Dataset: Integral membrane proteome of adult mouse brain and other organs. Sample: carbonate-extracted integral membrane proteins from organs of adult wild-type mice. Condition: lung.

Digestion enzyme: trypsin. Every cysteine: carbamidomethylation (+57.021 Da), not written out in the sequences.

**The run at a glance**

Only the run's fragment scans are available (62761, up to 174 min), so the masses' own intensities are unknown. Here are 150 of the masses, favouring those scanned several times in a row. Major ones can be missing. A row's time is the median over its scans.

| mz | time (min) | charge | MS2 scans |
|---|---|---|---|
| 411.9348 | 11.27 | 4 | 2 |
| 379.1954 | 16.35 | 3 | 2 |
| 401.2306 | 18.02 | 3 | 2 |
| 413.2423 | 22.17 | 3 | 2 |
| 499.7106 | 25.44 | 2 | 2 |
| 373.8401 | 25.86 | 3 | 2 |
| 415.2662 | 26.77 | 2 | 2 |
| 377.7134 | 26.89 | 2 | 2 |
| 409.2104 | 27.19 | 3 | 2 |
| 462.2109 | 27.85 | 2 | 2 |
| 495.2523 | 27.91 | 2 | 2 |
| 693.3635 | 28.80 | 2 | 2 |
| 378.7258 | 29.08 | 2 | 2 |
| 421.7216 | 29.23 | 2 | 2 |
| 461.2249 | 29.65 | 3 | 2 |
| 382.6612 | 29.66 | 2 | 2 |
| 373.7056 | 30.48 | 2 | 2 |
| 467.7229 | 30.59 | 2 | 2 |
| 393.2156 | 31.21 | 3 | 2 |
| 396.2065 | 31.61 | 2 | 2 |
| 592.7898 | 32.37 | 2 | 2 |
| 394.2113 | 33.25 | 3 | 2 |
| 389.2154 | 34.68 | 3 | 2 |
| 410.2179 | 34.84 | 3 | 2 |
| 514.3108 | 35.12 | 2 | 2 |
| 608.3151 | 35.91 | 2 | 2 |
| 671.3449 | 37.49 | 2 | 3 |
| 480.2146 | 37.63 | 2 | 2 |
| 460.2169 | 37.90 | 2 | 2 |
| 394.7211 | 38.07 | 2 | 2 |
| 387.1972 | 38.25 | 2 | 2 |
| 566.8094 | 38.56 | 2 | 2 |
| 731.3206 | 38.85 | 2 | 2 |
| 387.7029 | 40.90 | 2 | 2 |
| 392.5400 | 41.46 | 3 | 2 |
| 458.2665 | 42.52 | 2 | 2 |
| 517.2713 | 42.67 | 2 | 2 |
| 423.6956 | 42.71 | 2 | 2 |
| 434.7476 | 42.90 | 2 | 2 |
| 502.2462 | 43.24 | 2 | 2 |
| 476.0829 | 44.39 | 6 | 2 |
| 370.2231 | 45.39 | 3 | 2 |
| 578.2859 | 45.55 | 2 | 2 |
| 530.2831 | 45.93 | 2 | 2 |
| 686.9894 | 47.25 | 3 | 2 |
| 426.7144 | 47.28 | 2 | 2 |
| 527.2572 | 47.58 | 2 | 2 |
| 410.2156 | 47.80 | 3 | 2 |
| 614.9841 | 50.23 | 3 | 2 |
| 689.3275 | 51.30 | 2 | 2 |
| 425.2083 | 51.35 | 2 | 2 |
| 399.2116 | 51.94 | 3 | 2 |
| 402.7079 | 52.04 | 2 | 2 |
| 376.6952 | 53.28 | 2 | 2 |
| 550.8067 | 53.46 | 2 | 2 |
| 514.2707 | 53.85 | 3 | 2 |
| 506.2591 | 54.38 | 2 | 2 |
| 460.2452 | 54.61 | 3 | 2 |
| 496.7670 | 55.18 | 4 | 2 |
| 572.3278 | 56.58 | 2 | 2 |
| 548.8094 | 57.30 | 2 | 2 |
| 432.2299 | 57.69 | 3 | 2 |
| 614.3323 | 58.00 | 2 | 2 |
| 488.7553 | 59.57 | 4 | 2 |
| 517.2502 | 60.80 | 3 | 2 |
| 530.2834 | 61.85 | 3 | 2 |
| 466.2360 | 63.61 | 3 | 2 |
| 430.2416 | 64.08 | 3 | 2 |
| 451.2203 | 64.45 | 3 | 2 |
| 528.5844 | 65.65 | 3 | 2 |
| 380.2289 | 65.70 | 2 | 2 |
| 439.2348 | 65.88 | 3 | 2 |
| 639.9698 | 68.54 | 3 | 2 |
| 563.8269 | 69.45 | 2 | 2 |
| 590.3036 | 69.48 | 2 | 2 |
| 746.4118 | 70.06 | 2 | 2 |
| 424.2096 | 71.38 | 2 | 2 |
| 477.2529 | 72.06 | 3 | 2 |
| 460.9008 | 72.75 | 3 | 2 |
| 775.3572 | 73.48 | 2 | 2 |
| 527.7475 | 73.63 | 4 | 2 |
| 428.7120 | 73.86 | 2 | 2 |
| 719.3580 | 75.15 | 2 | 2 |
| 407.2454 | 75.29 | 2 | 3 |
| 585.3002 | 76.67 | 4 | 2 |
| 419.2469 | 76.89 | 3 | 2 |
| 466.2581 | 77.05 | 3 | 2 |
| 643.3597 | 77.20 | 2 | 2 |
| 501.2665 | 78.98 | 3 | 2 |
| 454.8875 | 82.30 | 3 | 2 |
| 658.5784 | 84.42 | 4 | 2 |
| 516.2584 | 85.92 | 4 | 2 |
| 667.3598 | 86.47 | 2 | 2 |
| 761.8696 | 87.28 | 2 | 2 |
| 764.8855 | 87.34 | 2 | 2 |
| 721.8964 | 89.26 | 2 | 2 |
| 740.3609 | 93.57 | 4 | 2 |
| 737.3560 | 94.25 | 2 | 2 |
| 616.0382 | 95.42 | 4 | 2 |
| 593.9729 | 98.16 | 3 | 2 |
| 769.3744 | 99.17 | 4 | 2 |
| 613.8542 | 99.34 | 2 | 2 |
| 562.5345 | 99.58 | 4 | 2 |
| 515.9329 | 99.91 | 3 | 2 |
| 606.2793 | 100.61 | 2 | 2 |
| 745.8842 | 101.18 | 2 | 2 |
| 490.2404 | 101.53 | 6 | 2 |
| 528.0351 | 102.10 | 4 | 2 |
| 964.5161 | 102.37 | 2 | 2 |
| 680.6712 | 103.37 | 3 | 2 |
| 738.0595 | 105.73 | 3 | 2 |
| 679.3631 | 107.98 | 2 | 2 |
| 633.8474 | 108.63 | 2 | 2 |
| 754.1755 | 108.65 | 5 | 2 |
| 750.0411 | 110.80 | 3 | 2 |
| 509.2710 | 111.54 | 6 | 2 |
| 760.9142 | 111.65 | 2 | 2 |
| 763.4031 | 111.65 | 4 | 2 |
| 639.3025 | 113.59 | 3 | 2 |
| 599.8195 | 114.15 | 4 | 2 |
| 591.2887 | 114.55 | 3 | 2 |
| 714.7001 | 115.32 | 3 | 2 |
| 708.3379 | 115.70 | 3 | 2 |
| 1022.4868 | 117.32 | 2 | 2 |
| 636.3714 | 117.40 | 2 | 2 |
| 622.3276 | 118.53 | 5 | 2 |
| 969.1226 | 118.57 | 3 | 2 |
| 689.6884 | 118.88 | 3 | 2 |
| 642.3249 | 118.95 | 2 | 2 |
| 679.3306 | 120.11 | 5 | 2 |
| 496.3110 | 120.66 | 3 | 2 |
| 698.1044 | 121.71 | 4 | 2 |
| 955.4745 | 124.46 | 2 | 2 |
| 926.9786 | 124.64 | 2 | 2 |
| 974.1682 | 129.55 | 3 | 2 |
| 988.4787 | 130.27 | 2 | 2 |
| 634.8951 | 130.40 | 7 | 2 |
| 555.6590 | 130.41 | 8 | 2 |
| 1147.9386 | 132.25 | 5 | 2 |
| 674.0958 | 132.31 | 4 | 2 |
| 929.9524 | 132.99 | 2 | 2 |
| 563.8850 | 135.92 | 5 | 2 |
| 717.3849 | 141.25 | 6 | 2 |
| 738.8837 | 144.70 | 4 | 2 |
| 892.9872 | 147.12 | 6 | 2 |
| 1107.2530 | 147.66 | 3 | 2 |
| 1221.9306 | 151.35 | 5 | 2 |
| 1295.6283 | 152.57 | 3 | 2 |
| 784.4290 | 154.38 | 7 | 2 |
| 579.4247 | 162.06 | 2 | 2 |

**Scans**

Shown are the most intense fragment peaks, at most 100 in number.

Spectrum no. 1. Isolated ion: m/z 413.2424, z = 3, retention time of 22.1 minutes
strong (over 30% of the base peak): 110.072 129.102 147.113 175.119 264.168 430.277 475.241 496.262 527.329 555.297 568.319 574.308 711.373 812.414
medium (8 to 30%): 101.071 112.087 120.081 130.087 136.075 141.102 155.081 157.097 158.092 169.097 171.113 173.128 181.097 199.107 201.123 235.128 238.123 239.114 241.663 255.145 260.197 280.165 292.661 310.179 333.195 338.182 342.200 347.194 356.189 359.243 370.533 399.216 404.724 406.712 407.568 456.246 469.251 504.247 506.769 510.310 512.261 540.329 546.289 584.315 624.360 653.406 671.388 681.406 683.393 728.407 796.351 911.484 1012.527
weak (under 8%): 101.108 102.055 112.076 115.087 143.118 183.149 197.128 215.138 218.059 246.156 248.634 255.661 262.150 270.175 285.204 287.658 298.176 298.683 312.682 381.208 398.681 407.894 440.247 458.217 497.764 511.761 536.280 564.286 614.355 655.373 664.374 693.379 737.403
Top candidate: RKPGAGGSPALAR (99%)
Protein: MAP7 domain-containing protein 1 (Map7d1, A2AJI0)
Explained peaks: 101.11 imm K, 112.09 imm R-NH3, 158.09 y1-NH3+, 175.12 y1+, 246.16 y2+, 255.66 b5++, 264.17 y5++, 285.20 b2+, 298.68 y6-H2O++, 312.68 b7++, 347.19 b8-H2O++, 356.19 y8-NH3++, 359.24 y3+, 404.72 b9++, 407.57 precursor-NH3+++, 430.28 y4+, 440.25 b10++, 510.31 b5+, 527.33 y5+, 614.36 y6+, 624.36 b7+, 671.39 y7+, 693.38 b8-H2O+, 711.37 y8-NH3+, 728.41 y8+
Further peaks fit a co-eluting peptide: KPTVTHVHYR, charge 3, m/z 413.23; its peaks: 338.18 y2+, 475.24 y3+, 574.31 y4+, 664.37 b6+, 812.41 y6+, 911.48 y7+, 1012.53 y8+

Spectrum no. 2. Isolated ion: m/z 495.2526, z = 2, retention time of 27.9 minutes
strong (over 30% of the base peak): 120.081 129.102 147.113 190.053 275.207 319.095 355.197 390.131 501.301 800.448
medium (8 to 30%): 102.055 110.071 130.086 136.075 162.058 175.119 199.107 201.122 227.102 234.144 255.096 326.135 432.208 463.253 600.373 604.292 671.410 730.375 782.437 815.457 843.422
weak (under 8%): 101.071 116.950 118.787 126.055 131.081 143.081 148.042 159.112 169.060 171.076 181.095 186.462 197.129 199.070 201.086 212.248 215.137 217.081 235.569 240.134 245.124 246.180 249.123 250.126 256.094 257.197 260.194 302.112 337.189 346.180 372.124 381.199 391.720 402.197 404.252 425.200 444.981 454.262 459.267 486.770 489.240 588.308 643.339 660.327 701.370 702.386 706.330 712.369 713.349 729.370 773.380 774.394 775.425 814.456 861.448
Top candidate: [Acetyl]-M[Oxidation]EAVPEKK (99%)
Protein: Large ribosomal subunit protein uL30 (Rpl7, P14148)
Explained peaks: 102.06 imm E, 129.10 y1-H2O+, 130.09 y1-NH3+, 147.11 y1+, 162.06 a1+, 190.05 b1+, 197.13 VP internal, 199.11 PE-CO internal, 201.09 EA internal, 227.10 PE internal, 255.10 b2-CH4SO+, 257.20 y2-H2O+, 275.21 y2+, 319.10 b2+, 326.14 b3-CH4SO+, 337.19 PEK-H2O internal, 355.20 PEK internal, 372.12 b3-H2O+, 390.13 b3+, 391.72 y7-H2O++, 404.25 y3+, 425.20 b4-CH4SO+, 463.25 precursor-CH4SO++, 501.30 y4+, 600.37 y5+, 671.41 y6+, 782.44 y7-H2O+, 800.45 y7+

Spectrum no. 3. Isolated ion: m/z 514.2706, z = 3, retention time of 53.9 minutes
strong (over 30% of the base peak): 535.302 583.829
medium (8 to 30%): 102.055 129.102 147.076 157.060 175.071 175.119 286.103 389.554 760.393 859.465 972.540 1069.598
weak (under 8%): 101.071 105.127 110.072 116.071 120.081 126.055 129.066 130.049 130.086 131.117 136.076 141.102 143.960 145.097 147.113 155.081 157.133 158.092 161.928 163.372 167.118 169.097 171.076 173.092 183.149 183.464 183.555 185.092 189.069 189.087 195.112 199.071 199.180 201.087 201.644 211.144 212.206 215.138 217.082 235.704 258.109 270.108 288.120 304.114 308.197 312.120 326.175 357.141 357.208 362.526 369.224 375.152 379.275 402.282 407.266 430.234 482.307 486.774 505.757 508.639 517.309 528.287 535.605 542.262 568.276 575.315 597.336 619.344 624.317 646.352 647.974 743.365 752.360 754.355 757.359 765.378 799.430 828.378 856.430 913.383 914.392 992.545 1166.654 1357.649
Top candidate: SSEAPPLVNEDVKR (99%)
Protein: Dolichyl-diphosphooligosaccharide--protein glycosyltransferase subunit 1 (Rpn1, Q91YQ5)
Explained peaks: 102.06 imm E, 141.10 AP-CO internal, 147.08 a2+, 157.06 b2-H2O+, 158.09 y1-NH3+, 167.12 PP-CO internal, 169.10 AP internal, 173.09 EA-CO internal, 175.07 b2+, 175.12 y1+, 183.15 PL-CO internal, 189.09 SE-CO internal, 195.11 PP internal, 199.07 SE-H2O internal, 201.09 EA internal, 201.64 y3++, 211.14 PL internal, 217.08 SE internal, 270.11 SEA-H2O internal, 286.10 b3-H2O+, 288.12 SEA internal, 304.11 b3+, 308.20 PPL internal, 357.14 b4-H2O+, 375.15 b4+, 402.28 y3+, 407.27 PPLV internal, 430.23 y7++, 486.77 y8++, 517.31 y4+, 535.30 y9++, 575.32 y10-NH3++, 583.83 y10++, 619.34 y11++, 646.35 y5+, 743.37 y6-NH3+, 760.39 y6+, 859.47 y7+, 972.54 y8+, 1069.60 y9+, 1166.65 y10+

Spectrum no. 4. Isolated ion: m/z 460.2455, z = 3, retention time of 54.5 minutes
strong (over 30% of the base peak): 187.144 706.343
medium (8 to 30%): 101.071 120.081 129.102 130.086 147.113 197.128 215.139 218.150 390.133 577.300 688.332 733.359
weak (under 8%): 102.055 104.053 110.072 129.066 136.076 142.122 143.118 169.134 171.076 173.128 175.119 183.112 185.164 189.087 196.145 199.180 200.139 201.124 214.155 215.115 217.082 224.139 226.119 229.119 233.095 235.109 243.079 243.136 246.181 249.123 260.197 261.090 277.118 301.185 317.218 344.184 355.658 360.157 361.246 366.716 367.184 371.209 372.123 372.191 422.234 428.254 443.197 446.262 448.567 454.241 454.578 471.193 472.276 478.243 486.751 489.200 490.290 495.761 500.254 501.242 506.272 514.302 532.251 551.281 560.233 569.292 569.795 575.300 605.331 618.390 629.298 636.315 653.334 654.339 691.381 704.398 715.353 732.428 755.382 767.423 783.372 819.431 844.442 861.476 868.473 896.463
Top candidate: QIFEENKETLK (99%)
Protein: Transmembrane protein 208 (Tmem208, Q9CR96)
Explained peaks: 101.07 a1+, 102.06 imm E, 120.08 imm F, 129.10 y1-H2O+, 130.09 y1-NH3+, 147.11 y1+, 214.16 a2+, 224.14 b2-H2O+, 260.20 y2+, 301.19 y5-NH3++, 344.18 ETL internal, 361.25 y3+, 366.72 y6++, 371.21 b3-H2O+, 372.19 b3-NH3+, 422.23 y7-H2O++, 454.24 precursor-H2O+++, 454.58 precursor-NH3+++, 472.28 y4-H2O+, 486.75 y8-H2O++, 490.29 y4+, 495.76 y8++, 500.25 b4-H2O+, 501.24 b4-NH3+, 569.29 y9++, 569.80 y9++ 13C, 618.39 y5+, 629.30 b5-H2O+, 732.43 y6+, 844.44 y7-NH3+, 861.48 y7+

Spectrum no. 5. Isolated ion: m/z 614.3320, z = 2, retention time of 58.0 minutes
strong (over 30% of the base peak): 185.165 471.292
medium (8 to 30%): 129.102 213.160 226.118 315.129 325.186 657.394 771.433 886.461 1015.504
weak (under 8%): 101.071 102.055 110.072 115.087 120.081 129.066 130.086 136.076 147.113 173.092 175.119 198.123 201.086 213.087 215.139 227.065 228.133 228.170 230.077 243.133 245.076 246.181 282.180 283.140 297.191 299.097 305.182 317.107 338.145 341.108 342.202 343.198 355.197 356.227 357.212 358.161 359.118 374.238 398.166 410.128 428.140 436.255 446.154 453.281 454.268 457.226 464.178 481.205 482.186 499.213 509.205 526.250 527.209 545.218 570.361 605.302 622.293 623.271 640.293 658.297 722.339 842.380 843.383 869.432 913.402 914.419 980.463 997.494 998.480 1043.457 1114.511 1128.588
Top candidate: VLEDNSVPQVK (99%)
Protein: Pyruvate dehydrogenase E1 component subunit beta, mitochondrial (Pdhb, Q9D051)
Explained peaks: 101.07 imm Q, 102.06 imm E, 129.10 y1-H2O+, 130.09 y1-NH3+, 147.11 y1+, 185.17 a2+, 198.12 PQ-CO internal, 213.16 b2+, 215.14 LE-CO internal, 226.12 PQ internal, 227.07 ED-H2O internal, 228.13 QV internal, 228.17 y2-H2O+, 230.08 DN internal, 243.13 LE internal, 245.08 ED internal, 246.18 y2+, 299.10 DNS-H2O internal, 317.11 DNS internal, 325.19 VPQ internal, 341.11 EDN-H2O internal, 342.20 b3+, 356.23 y3-H2O+, 357.21 y3-NH3+, 358.16 LED internal, 359.12 EDN internal, 374.24 y3+, 446.15 EDNS internal, 453.28 y4-H2O+, 454.27 y4-NH3+, 457.23 b4+, 471.29 y4+, 570.36 y5+, 640.29 b6-H2O+, 657.39 y6+, 658.30 b6+, 771.43 y7+, 869.43 y8-NH3+, 886.46 y8+, 997.49 y9-H2O+, 998.48 y9-NH3+, 1015.50 y9+, 1128.59 y10+

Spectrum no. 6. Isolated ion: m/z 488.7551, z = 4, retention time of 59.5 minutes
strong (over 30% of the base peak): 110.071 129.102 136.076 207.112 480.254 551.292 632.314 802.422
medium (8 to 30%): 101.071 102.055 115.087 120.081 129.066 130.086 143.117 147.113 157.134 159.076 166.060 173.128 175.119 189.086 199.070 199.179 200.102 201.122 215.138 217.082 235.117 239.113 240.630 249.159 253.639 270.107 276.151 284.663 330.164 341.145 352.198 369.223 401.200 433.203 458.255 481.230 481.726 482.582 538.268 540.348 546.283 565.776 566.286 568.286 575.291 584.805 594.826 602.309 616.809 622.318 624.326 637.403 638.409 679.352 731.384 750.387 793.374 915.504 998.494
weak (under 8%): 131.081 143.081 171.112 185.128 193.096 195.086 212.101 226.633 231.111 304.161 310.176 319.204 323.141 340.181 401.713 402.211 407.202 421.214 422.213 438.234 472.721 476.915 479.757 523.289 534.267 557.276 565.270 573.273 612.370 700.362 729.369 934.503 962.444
Top candidate: THLQAQAASEIAVGHQYK (99%)
Protein: Solute carrier family 25 member 35 (Slc25a35, Q5SWT3)
Explained peaks: 101.07 imm Q, 102.06 imm E, 110.07 imm H, 115.09 AA-CO internal, 129.10 y1-H2O+, 130.09 y1-NH3+, 131.08 AS-CO internal, 136.08 imm Y, 143.08 AA internal, 143.12 AV-CO internal, 147.11 y1+, 157.13 IA-CO internal, 159.08 AS internal, 171.11 AV internal, 185.13 IA internal, 189.09 SE-CO internal, 195.09 GH internal, 199.07 SE-H2O internal, 200.10 QA internal, 217.08 SE internal, 239.11 b2+, 240.63 b4++, 276.15 b5++, 310.18 y2+, 330.16 SEI internal, 340.18 b6++, 352.20 b3+, 401.20 ASEI internal, 401.71 y7++, 402.21 b8-H2O++, 422.21 VGHQ internal, 438.23 y3+, 458.26 y8++, 480.25 b4+, 534.27 y15+++, 551.29 b5+, 566.29 y10++, 575.29 y4+, 602.31 b12-H2O++, 632.31 y5+, 679.35 b6+, 731.38 y6+, 750.39 b7+, 802.42 y7+, 915.50 y8+

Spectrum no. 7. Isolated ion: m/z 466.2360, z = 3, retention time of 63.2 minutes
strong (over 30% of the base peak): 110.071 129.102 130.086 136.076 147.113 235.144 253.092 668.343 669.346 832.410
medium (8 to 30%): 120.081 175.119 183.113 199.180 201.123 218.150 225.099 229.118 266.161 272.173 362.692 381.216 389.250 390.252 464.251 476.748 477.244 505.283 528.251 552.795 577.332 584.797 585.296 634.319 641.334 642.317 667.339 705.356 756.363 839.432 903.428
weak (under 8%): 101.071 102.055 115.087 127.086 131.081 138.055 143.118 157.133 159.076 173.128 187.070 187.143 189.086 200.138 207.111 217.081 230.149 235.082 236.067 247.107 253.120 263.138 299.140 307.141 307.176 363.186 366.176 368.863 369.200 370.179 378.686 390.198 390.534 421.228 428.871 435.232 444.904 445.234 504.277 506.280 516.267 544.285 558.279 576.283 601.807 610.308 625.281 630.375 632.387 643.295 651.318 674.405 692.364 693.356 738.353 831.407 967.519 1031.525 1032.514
Top candidate: LDHKFDLM[Oxidation]YAK (99%)
Protein: Tubulin alpha-1B chain (Tuba1b, P05213) (or a close relative)
Explained peaks: 110.07 imm H, 120.08 imm F, 129.10 y1-H2O+, 130.09 y1-NH3+, 136.08 imm Y, 147.11 y1+, 200.14 y2-H2O+, 201.12 a2+, 218.15 y2+, 229.12 b2+, 366.18 b3+, 370.18 b6-NH3++, 378.69 b6++, 381.22 y3+, 390.20 y9+++, 435.23 b7++, 444.90 precursor-CH4SO+++, 445.23 precursor-CH4SO+++ 13C, 464.25 y4-CH4SO+, 477.24 b4-NH3+, 516.27 y8++, 528.25 y4+, 552.80 y9-CH4SO++, 576.28 y9-NH3++, 577.33 y5-CH4SO+, 584.80 y9++, 585.30 y9++ 13C, 610.31 y10-CH4SO++, 641.33 b5+, 642.32 y10++, 692.36 y6-CH4SO+, 738.35 b6-H2O+, 756.36 b6+, 839.43 y7-CH4SO+, 903.43 y7+, 967.52 y8-CH4SO+, 1031.53 y8+

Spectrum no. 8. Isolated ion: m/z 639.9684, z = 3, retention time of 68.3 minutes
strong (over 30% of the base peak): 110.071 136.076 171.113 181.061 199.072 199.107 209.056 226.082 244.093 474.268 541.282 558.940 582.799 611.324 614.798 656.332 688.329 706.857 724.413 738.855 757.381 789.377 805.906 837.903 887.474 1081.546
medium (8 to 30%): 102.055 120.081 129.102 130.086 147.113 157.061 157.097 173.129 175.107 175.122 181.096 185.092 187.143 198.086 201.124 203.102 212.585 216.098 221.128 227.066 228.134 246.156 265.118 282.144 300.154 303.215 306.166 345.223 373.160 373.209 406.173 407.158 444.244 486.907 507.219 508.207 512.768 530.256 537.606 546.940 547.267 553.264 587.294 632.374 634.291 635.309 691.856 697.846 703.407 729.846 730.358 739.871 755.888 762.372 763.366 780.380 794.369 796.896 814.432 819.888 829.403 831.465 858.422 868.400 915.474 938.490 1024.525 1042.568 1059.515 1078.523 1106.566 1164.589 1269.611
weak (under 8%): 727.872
Top candidate: ENPTTFM[Oxidation]GHYLHEVAR (99%)
Protein: Albumin (Alb, P07724)
Explained peaks: 102.06 a1+, 110.07 imm H, 120.08 imm F, 136.08 imm Y, 171.11 VA internal, 175.11 TT-CO internal, 175.12 y1+, 181.10 PT-H2O internal, 185.09 TT-H2O internal, 199.11 PT internal, 203.10 TT internal, 216.10 a2+, 226.08 b2-H2O+, 227.07 b2-NH3+, 244.09 b2+, 246.16 y2+, 282.14 PTT-H2O internal, 300.15 PTT internal, 306.17 y5++, 345.22 y3+, 444.24 y7++, 474.27 y4+, 507.22 b9-H2O++, 512.77 y8++, 541.28 y9++, 558.94 y14+++, 582.80 y10-CH4SO++, 611.32 y5+, 614.80 y10++, 634.29 precursor-NH3+++, 656.33 y11-CH4SO++, 688.33 y11++, 706.86 y12-CH4SO++, 724.41 y6+, 729.85 y12-H2O++, 738.86 y12++, 757.38 y13-CH4SO++, 780.38 y13-H2O++, 789.38 y13++, 805.91 y14-CH4SO++, 829.40 y14-NH3++, 837.90 y14++, 887.47 y7+, 1024.53 y8+, 1081.55 y9+, 1164.59 y10-CH4SO+

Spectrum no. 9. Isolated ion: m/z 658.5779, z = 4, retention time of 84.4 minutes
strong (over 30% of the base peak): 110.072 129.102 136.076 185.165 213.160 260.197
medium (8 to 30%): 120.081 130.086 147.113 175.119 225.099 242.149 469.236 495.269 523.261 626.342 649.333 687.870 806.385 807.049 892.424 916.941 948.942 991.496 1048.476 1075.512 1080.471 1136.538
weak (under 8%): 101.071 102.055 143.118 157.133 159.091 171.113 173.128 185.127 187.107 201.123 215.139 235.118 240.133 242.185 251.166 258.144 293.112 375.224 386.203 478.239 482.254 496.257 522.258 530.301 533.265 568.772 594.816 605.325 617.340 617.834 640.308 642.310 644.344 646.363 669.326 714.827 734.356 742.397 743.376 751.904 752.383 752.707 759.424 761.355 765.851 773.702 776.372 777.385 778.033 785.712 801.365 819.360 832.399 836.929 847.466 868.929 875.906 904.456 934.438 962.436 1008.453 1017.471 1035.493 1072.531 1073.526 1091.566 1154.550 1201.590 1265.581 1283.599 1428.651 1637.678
Top candidate: LVSGIQHPGSAGVYETTQHFM[Oxidation]DIK (99%)
Protein: Protein ERGIC-53 (Lman1, Q9D0F3)
Explained peaks: 101.07 imm Q, 102.06 imm E, 110.07 imm H, 120.08 imm F, 129.10 y1-H2O+, 130.09 y1-NH3+, 136.08 imm Y, 143.12 GI-CO internal, 147.11 y1+, 171.11 GI internal, 185.17 a2+, 187.11 VS internal, 213.16 b2+, 235.12 HP internal, 240.13 SGI-H2O internal, 242.15 IQ internal, 242.19 y2-H2O+, 258.14 SGI internal, 260.20 y2+, 293.11 YE internal, 375.22 y3+, 386.20 SGIQ internal, 469.24 PGSAGV internal, 522.26 y4+, 568.77 y9++, 605.33 y5-CH4SO+, 669.33 y5+, 714.83 y11++, 778.03 y21+++, 806.39 y6+, 807.05 y22+++, 904.46 b18-H2O++, 916.94 y17-CH4SO++, 934.44 y7+, 948.94 y17++, 1017.47 y18++, 1035.49 y8+, 1136.54 y9+, 1201.59 y10-CH4SO+, 1265.58 y10+, 1428.65 y11+

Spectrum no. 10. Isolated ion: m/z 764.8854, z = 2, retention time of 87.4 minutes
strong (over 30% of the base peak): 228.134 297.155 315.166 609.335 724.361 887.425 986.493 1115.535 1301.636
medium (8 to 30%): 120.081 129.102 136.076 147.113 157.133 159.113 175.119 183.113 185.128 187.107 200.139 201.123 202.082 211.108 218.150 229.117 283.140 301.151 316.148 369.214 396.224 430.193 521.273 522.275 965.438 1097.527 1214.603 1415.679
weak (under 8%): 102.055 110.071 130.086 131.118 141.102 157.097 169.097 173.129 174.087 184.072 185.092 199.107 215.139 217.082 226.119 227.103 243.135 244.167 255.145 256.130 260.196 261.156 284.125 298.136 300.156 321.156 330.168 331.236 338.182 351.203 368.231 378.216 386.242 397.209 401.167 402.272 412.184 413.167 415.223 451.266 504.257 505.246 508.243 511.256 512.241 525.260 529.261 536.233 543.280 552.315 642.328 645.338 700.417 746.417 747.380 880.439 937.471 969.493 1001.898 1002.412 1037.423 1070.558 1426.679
Top candidate: INSVEVYDGTLYR (99%)
Protein: Inactive tyrosine-protein kinase 7 (Ptk7, Q8BKG3)
Explained peaks: 102.06 imm E, 136.08 imm Y, 159.11 SV-CO internal, 169.10 SV-H2O internal, 174.09 NS-CO internal, 175.12 y1+, 184.07 NS-H2O internal, 187.11 SV internal, 200.14 a2+, 201.12 VE-CO internal, 202.08 NS internal, 211.11 b2-NH3+, 215.14 TL internal, 228.13 b2+, 229.12 VE internal, 283.14 NSV-H2O internal, 297.16 b3-H2O+, 298.14 b3-NH3+, 301.15 NSV internal, 315.17 b3+, 316.15 SVE internal, 321.16 y2-NH3+, 338.18 y2+, 396.22 b4-H2O+, 397.21 b4-NH3+, 430.19 NSVE internal, 451.27 y3+, 543.28 b5+, 552.32 y4+, 609.34 y5+, 724.36 y6+, 887.43 y7+, 986.49 y8+, 1097.53 y9-H2O+, 1115.54 y9+, 1214.60 y10+, 1301.64 y11+, 1415.68 y12+

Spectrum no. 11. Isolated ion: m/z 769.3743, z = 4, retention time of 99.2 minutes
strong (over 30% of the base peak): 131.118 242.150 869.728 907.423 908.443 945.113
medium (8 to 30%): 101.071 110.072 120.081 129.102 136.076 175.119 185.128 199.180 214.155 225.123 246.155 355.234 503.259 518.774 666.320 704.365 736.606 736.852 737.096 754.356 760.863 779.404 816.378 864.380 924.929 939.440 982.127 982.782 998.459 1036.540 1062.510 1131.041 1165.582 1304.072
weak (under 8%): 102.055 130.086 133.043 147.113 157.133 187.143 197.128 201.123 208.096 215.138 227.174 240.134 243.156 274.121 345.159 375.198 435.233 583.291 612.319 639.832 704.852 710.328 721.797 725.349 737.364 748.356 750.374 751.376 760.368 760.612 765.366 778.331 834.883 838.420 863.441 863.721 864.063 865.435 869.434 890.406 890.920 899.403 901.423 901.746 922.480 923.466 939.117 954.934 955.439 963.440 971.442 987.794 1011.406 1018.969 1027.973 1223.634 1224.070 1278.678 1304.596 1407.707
Top candidate: LQLLCGEHKSENEEELEKELYQEAR (99%)
Protein: Metaxin-1 (Mtx1, P47802)
Explained peaks: 101.07 imm Q, 102.06 imm E, 110.07 imm H, 133.04 imm C(cam), 136.08 imm Y, 175.12 y1+, 199.18 LL-CO internal, 214.16 a2+, 225.12 b2-NH3+, 227.17 LL internal, 242.15 b2+, 246.16 y2+, 274.12 LC internal, 355.23 b3+, 375.20 y3+, 503.26 y4+, 518.77 y8++, 583.29 y9++, 639.83 y10++, 666.32 y5+, 704.37 y11++, 754.36 y18+++, 760.37 y12-NH3++, 760.86 b13-H2O++, 779.40 y6+, 816.38 y20+++, 869.73 y21+++, 890.41 b15-NH3++, 907.42 y22+++, 908.44 y7+, 945.11 y23+++, 954.93 y15++, 955.44 b16++, 987.79 y24+++, 998.46 y16++, 1036.54 y8+, 1062.51 y17++, 1131.04 y18++, 1165.58 y9+, 1224.07 y20++, 1278.68 y10+, 1304.07 y21++, 1407.71 y11+

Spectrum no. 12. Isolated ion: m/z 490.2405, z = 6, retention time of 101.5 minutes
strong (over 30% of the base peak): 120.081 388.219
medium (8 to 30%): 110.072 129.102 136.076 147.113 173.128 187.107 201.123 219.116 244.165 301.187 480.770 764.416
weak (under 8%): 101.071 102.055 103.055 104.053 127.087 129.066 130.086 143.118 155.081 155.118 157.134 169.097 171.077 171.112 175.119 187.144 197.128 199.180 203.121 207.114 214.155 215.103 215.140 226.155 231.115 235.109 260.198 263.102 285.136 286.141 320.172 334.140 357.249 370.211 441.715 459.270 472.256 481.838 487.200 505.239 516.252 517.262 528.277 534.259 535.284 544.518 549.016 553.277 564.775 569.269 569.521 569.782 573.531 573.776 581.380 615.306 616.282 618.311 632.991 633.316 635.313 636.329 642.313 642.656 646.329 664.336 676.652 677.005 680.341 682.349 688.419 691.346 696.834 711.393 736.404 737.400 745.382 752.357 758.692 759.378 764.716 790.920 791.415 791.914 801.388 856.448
Top candidate: M[Oxidation]VHFLTHYADKIESVHFSDQFSGPK (99%)
Protein: PAT complex subunit CCDC47 (Ccdc47, Q9D024)
Explained peaks: 101.07 imm Q, 102.06 imm E, 104.05 imm M, 110.07 imm H, 120.08 imm F, 127.09 GP-CO internal, 129.10 y1-H2O+, 130.09 y1-NH3+, 136.08 imm Y, 147.11 y1+, 155.08 GP internal, 169.10 SV-H2O internal, 187.11 SV internal, 187.14 LT-CO internal, 197.13 LT-H2O internal, 207.11 YA-CO internal, 215.14 LT internal, 219.12 a2+, 226.16 y2-H2O+, 235.11 YA internal, 244.17 y2+, 285.14 HF internal, 301.19 y3+, 320.17 b3-CH4SO+, 370.21 y4-H2O+, 388.22 y4+, 441.72 b7++, 535.28 y5+, 616.28 b10++, 642.31 b16+++, 646.33 y6-NH3+, 680.34 b11++, 691.35 b17+++, 745.38 b6+, 758.69 b19+++, 801.39 b13++

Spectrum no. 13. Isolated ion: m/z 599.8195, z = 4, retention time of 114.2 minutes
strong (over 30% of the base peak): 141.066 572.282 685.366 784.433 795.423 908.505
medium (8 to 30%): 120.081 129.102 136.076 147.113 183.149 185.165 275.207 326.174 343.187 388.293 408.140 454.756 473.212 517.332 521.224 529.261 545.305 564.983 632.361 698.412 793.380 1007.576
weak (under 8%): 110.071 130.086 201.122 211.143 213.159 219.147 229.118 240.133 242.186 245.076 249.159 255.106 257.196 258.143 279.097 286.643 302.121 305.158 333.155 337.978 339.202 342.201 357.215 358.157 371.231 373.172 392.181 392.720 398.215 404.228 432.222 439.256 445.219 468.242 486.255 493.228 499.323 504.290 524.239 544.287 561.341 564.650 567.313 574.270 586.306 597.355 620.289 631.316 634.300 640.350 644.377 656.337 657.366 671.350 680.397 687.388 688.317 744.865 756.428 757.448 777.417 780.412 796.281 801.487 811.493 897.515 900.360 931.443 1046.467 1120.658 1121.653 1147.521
Top candidate: EKDILVLPLDLTDTSSHEAATK (90%)
Protein: Dehydrogenase/reductase SDR family member 7 (Dhrs7, Q9CXR1)
Explained peaks: 110.07 imm H, 129.10 y1-H2O+, 130.09 y1-NH3+, 147.11 y1+, 240.13 b2-H2O+, 258.14 b2+, 373.17 b3+, 468.24 b4-H2O+, 486.26 b4+, 529.26 y15+++, 574.27 y11++, 656.34 y6+, 680.40 b6-H2O+, 688.32 y13++, 698.41 b6+, 744.87 y14++, 793.38 y15++, 811.49 b7+, 931.44 y9+, 1046.47 y10+, 1147.52 y11+

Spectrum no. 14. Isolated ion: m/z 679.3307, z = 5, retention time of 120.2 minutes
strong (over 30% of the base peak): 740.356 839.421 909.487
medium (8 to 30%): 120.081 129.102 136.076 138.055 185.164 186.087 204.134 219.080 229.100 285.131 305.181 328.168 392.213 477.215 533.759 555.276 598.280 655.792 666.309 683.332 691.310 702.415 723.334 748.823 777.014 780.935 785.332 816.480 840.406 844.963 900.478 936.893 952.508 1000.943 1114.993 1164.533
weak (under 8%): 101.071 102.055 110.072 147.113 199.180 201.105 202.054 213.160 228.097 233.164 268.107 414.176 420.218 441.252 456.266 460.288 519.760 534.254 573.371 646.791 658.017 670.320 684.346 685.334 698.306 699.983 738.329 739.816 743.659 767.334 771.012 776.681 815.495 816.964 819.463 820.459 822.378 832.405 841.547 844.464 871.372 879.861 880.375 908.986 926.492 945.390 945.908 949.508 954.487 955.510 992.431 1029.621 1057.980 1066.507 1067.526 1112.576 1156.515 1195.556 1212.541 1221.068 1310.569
Top candidate: FHEFHSPALEDADFDNKPMVLLVGQYSTGK (99%)
Protein: EH domain-containing protein 1 (Ehd1, Q9WVK4) (or a close relative)
Explained peaks: 101.07 imm Q, 102.06 imm E, 110.07 imm H, 120.08 imm F, 129.10 y1-H2O+, 136.08 imm Y, 147.11 y1+, 185.16 VL-CO internal, 186.09 GQ internal, 201.11 PM-CO internal, 204.13 y2+, 213.16 VL internal, 229.10 PM internal, 285.13 b2+, 305.18 y3+, 328.17 PMV internal, 392.21 y4+, 414.18 b3+, 420.22 y8++, 441.25 PMVL internal, 456.27 KPMV internal, 477.22 b8++, 533.76 b9++, 555.28 y5+, 598.28 b10++, 646.79 b11-H2O++, 655.79 b11++, 666.31 y6-NH3+, 683.33 y6+, 691.31 b12++, 698.31 b5+, 699.98 b18+++, 723.33 y7-NH3+, 739.82 b13-H2O++, 740.36 y7+, 743.66 b19+++, 748.82 b13++, 767.33 b6-H2O+, 776.68 b20+++, 777.01 b20+++ 13C, 785.33 b6+, 839.42 y8+, 879.86 b15++, 936.89 b16++, 952.51 y9+, 992.43 b17-NH3++, 1000.94 b17++, 1066.51 b9+, 1114.99 b19++, 1164.53 b20++, 1195.56 b10+, 1212.54 b21-NH3++, 1221.07 b21++, 1310.57 b11+
Further peaks fit a co-eluting peptide: AM[Oxidation]EGAGTDEKTLIEILATR, charge 3, m/z 679.02; its peaks: 219.08 b2+, 460.29 y4+, 573.37 y5+, 702.42 y6+, 815.50 y7+, 1029.62 y9+

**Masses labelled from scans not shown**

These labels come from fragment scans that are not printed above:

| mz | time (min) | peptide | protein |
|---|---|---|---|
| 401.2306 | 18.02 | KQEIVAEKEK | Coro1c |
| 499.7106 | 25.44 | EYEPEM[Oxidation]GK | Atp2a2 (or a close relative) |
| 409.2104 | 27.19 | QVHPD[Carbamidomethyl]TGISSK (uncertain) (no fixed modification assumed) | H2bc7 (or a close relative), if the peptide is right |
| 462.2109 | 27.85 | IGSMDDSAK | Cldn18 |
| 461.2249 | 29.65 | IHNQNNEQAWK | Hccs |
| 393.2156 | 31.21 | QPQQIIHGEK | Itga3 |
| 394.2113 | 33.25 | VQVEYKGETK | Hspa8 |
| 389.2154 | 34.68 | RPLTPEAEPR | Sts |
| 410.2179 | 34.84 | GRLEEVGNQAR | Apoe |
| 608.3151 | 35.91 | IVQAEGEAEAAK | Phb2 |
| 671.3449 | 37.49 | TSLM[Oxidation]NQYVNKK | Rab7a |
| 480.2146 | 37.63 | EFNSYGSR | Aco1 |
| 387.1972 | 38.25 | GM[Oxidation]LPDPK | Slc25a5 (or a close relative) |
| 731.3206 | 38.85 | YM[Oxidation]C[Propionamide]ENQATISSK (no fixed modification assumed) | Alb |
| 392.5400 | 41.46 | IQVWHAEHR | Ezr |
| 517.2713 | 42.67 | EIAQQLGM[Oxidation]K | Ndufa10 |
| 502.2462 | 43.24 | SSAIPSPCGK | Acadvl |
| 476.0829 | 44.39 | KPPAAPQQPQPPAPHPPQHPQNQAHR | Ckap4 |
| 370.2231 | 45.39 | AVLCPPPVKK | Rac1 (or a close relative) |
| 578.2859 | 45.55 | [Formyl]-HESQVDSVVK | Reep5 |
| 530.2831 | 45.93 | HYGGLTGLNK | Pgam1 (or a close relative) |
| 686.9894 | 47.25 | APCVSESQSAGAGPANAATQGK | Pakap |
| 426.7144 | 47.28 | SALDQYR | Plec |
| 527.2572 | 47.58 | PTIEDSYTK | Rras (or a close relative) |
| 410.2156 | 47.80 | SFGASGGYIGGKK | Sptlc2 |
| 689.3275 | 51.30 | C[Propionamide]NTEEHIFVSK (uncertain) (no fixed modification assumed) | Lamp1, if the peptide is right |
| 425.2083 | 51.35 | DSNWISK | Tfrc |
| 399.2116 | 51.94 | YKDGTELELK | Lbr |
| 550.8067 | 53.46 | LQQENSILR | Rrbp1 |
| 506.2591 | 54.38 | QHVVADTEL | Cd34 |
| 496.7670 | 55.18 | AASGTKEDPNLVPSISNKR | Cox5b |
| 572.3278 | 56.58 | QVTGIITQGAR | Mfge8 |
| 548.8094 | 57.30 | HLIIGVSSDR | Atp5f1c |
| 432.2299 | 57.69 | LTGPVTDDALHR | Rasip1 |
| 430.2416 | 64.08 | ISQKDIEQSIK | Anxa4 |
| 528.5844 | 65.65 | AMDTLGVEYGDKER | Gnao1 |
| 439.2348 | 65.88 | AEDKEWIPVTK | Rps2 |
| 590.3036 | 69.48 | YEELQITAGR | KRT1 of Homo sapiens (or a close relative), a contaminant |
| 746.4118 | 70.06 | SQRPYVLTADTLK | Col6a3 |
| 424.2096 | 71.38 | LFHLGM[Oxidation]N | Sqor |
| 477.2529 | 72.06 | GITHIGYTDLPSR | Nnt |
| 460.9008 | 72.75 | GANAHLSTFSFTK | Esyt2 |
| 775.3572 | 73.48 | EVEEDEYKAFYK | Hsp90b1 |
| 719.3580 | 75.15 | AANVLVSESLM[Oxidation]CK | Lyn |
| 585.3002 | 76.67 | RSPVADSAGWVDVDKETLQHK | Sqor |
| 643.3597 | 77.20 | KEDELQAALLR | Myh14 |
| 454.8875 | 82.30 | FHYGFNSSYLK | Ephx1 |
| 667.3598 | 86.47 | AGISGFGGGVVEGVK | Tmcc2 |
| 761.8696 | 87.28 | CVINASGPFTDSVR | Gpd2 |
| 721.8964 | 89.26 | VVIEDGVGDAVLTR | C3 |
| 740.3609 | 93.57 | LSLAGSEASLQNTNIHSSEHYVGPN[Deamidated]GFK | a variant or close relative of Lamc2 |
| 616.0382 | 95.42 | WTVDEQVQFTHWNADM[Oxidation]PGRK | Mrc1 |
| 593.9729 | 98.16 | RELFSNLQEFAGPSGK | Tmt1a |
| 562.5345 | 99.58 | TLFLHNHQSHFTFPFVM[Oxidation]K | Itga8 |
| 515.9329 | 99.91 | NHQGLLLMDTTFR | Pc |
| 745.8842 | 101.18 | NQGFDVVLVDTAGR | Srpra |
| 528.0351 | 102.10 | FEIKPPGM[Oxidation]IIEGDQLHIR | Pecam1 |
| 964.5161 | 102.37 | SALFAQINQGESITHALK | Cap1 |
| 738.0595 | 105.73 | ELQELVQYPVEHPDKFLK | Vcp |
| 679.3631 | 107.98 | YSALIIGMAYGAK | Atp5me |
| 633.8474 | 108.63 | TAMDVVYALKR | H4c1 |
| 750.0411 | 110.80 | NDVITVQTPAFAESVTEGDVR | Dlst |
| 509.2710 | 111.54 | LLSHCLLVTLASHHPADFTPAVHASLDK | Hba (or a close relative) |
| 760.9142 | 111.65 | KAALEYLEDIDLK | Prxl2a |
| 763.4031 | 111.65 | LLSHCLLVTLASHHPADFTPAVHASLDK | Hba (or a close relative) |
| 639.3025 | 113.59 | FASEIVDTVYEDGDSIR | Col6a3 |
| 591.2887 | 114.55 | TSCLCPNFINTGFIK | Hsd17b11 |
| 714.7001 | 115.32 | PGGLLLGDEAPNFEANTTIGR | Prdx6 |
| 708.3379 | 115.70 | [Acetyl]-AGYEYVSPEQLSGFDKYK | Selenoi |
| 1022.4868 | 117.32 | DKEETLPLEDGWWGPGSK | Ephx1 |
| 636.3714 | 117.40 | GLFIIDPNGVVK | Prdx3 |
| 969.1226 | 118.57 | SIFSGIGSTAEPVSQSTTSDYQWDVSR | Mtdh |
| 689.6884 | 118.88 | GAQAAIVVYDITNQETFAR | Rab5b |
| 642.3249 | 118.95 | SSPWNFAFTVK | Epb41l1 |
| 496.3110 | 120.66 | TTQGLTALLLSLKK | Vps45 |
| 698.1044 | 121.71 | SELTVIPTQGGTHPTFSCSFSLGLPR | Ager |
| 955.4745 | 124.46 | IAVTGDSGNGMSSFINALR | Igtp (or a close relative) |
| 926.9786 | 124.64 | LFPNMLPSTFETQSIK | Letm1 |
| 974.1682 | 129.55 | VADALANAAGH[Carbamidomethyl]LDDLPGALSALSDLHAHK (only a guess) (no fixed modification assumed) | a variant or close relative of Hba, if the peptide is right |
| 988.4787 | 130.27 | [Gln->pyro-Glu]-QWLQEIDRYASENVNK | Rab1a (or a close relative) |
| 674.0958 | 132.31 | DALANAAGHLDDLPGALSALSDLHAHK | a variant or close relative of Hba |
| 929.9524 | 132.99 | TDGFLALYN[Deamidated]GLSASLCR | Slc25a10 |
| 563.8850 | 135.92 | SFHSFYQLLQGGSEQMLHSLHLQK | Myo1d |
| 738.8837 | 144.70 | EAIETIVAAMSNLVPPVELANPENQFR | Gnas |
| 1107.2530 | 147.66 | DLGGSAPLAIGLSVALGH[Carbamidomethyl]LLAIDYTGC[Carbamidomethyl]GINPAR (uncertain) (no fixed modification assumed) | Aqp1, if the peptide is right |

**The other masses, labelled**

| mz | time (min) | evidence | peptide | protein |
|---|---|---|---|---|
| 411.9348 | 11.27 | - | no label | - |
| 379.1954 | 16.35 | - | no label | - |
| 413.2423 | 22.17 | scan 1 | RKPGAGGSPALAR | Map7d1 |
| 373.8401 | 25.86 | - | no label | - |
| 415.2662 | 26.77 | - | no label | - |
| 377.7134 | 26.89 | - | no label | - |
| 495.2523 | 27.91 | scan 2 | [Acetyl]-M[Oxidation]EAVPEKK | Rpl7 |
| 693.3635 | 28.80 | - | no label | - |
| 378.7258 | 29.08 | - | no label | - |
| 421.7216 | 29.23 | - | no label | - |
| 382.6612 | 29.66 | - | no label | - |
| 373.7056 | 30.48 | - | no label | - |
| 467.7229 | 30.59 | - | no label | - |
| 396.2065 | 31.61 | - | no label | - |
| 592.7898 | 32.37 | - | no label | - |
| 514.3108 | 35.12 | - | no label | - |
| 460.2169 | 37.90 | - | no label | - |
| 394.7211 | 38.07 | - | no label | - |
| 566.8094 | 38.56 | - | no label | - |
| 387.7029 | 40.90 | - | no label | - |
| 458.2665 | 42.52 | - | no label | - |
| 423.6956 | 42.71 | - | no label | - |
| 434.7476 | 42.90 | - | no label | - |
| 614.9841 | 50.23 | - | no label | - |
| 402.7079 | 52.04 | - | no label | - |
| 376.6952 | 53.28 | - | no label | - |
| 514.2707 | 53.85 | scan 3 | SSEAPPLVNEDVKR | Rpn1 |
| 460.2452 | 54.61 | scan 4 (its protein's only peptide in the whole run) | QIFEENKETLK | Tmem208 (rests on one peptide) |
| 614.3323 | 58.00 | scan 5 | VLEDNSVPQVK | Pdhb |
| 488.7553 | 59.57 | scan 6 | THLQAQAASEIAVGHQYK | Slc25a35 |
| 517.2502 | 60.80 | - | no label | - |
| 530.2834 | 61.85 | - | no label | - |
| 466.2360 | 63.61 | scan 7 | LDHKFDLM[Oxidation]YAK | Tuba1b (or a close relative) |
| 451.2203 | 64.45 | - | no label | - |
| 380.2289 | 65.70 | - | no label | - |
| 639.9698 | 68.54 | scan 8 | ENPTTFM[Oxidation]GHYLHEVAR | Alb |
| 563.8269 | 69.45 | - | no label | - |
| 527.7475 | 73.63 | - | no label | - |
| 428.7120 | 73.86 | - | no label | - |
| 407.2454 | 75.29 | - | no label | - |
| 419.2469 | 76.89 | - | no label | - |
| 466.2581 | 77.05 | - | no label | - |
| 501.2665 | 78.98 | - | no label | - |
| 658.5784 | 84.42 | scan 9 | LVSGIQHPGSAGVYETTQHFM[Oxidation]DIK | Lman1 |
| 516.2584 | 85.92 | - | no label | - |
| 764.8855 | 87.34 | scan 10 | INSVEVYDGTLYR | Ptk7 |
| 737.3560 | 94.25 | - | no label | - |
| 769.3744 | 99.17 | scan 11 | LQLLCGEHKSENEEELEKELYQEAR | Mtx1 |
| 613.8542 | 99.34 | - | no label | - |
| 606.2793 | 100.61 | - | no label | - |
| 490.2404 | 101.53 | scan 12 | M[Oxidation]VHFLTHYADKIESVHFSDQFSGPK | Ccdc47 |
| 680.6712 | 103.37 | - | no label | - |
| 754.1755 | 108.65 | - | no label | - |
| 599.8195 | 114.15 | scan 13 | EKDILVLPLDLTDTSSHEAATK | Dhrs7 |
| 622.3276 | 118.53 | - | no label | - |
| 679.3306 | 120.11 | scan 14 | FHEFHSPALEDADFDNKPMVLLVGQYSTGK | Ehd1 (or a close relative) |
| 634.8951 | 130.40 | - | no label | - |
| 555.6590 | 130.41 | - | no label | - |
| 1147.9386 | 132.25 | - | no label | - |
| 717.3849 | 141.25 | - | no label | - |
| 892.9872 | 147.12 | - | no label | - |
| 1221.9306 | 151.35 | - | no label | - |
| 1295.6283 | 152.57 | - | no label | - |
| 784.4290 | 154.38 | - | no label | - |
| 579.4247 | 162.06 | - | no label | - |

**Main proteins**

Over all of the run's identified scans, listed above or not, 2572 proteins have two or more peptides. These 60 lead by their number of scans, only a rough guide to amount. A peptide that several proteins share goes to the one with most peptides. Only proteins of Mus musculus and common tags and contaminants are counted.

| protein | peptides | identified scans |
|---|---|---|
| Cytochrome P450 2F2 (Cyp2f2, P33267) | 96 | 365 |
| Myosin-9 (Myh9, Q8VDD5) | 186 | 343 |
| Band 3 anion transport protein (Slc4a1, P04919) | 94 | 309 |
| Hemoglobin subunit beta-1 (Hbb-b1, P02088) | 64 | 306 |
| Spectrin alpha chain, non-erythrocytic 1 (Sptan1, P16546) | 195 | 288 |
| Actin, cytoplasmic 2 (Actg1, P63260) | 61 | 277 |
| ADP/ATP translocase 2 (Slc25a5, P51881) | 65 | 253 |
| Spectrin beta chain, non-erythrocytic 1 (Sptbn1, Q62261) | 153 | 249 |
| Albumin (Alb, P07724) | 74 | 219 |
| Hemoglobin subunit alpha (Hba, P01942) | 57 | 214 |
| Myosin-14 (Myh14, Q6URW6) | 139 | 210 |
| Spectrin alpha chain, erythrocytic 1 (Spta1, P08032) | 153 | 207 |
| Ankyrin-1 (Ank1, Q02357) | 105 | 197 |
| AHNAK nucleoprotein (Ahnak, E9Q616) | 155 | 187 |
| Spectrin beta chain, erythrocytic (Sptb, P15508) | 130 | 185 |
| NADPH--cytochrome P450 reductase (Por, P37040) | 59 | 183 |
| Platelet glycoprotein 4 (Cd36, Q08857) | 40 | 164 |
| Dimethylaniline monooxygenase [N-oxide-forming] 2 (Fmo2, Q8K2I3) | 50 | 159 |
| Filamin-A (Flna, Q8BTM8) | 109 | 155 |
| Talin-1 (Tln1, P26039) | 115 | 146 |
| Moesin (Msn, P26041) | 73 | 145 |
| Collagen alpha-3(VI) chain (Col6a3, E9PWQ3) | 107 | 142 |
| Cytochrome P450 4B1 (Cyp4b1, Q64462) | 47 | 137 |
| Myoferlin (Myof, Q69ZN7) | 104 | 136 |
| Carbonyl reductase [NADPH] 2 (Cbr2, P08074) | 32 | 134 |
| MICOS complex subunit Mic60 (Immt, Q8CAQ8) | 76 | 133 |
| EH domain-containing protein 2 (Ehd2, Q8BH64) | 54 | 126 |
| Laminin subunit beta-2 (Lamb2, Q61292) | 86 | 122 |
| Periaxin (Prx, O55103) | 72 | 119 |
| Tubulin beta-4B chain (Tubb4b, P68372) | 36 | 116 |
| ATP synthase F(1) complex subunit alpha, mitochondrial (Atp5f1a, Q03265) | 55 | 115 |
| Solute carrier family 25 member 3 (Slc25a3, Q8VEM8) | 33 | 115 |
| Calnexin (Canx, P35564) | 49 | 113 |
| Unconventional myosin-Ic (Myo1c, Q9WTI7) | 72 | 111 |
| Clathrin heavy chain 1 (Cltc, Q68FD5) | 82 | 110 |
| Plectin (Plec, Q9QXS1) | 100 | 107 |
| Angiotensin-converting enzyme (Ace, P09470) | 63 | 107 |
| Myosin-10 (Myh10, Q61879) | 82 | 105 |
| Epoxide hydrolase 1 (Ephx1, Q9D379) | 41 | 105 |
| Non-selective voltage-gated ion channel VDAC1 (Vdac1, Q60932) | 35 | 105 |
| Basement membrane-specific heparan sulfate proteoglycan core protein (Hspg2, Q05793) | 87 | 103 |
| Guanine nucleotide-binding protein G(i) subunit alpha-2 (Gnai2, P08752) | 33 | 102 |
| Laminin subunit gamma-1 (Lamc1, P02468) | 73 | 100 |
| Sodium/potassium-transporting ATPase subunit alpha-1 (Atp1a1, Q8VDN2) | 51 | 100 |
| Heat shock cognate 71 kDa protein (Hspa8, P63017) | 48 | 100 |
| ATP synthase F(1) complex catalytic subunit beta, mitochondrial (Atp5f1b, P56480) | 36 | 100 |
| Sarcoplasmic/endoplasmic reticulum calcium ATPase 2 (Atp2a2, O55143) | 53 | 99 |
| Ras GTPase-activating-like protein IQGAP1 (Iqgap1, Q9JKF1) | 76 | 98 |
| Microsomal glutathione S-transferase 1 (Mgst1, Q91VS7) | 20 | 96 |
| Endoplasmic reticulum chaperone BiP (Hspa5, P20029) | 50 | 95 |
| Protein 4.1 (Epb41, P48193) | 48 | 94 |
| Extended synaptotagmin-1 (Esyt1, Q3U7R1) | 60 | 93 |
| Laminin subunit alpha-3 (Lama3, Q61789) | 73 | 92 |
| Methyltransferase like 7A1 (Tmt1a, Q8C6B0) | 34 | 92 |
| Nidogen-1 (Nid1, P10493) | 50 | 90 |
| Advanced glycosylation end product-specific receptor (Ager, Q62151) | 25 | 89 |
| NAD(P) transhydrogenase, mitochondrial (Nnt, Q61941) | 53 | 88 |
| Vimentin (Vim, P20152) | 48 | 88 |
| Dolichyl-diphosphooligosaccharide--protein glycosyltransferase subunit 1 (Rpn1, Q91YQ5) | 53 | 87 |
| Long-chain-fatty-acid--CoA ligase 1 (Acsl1, P41216) | 50 | 87 |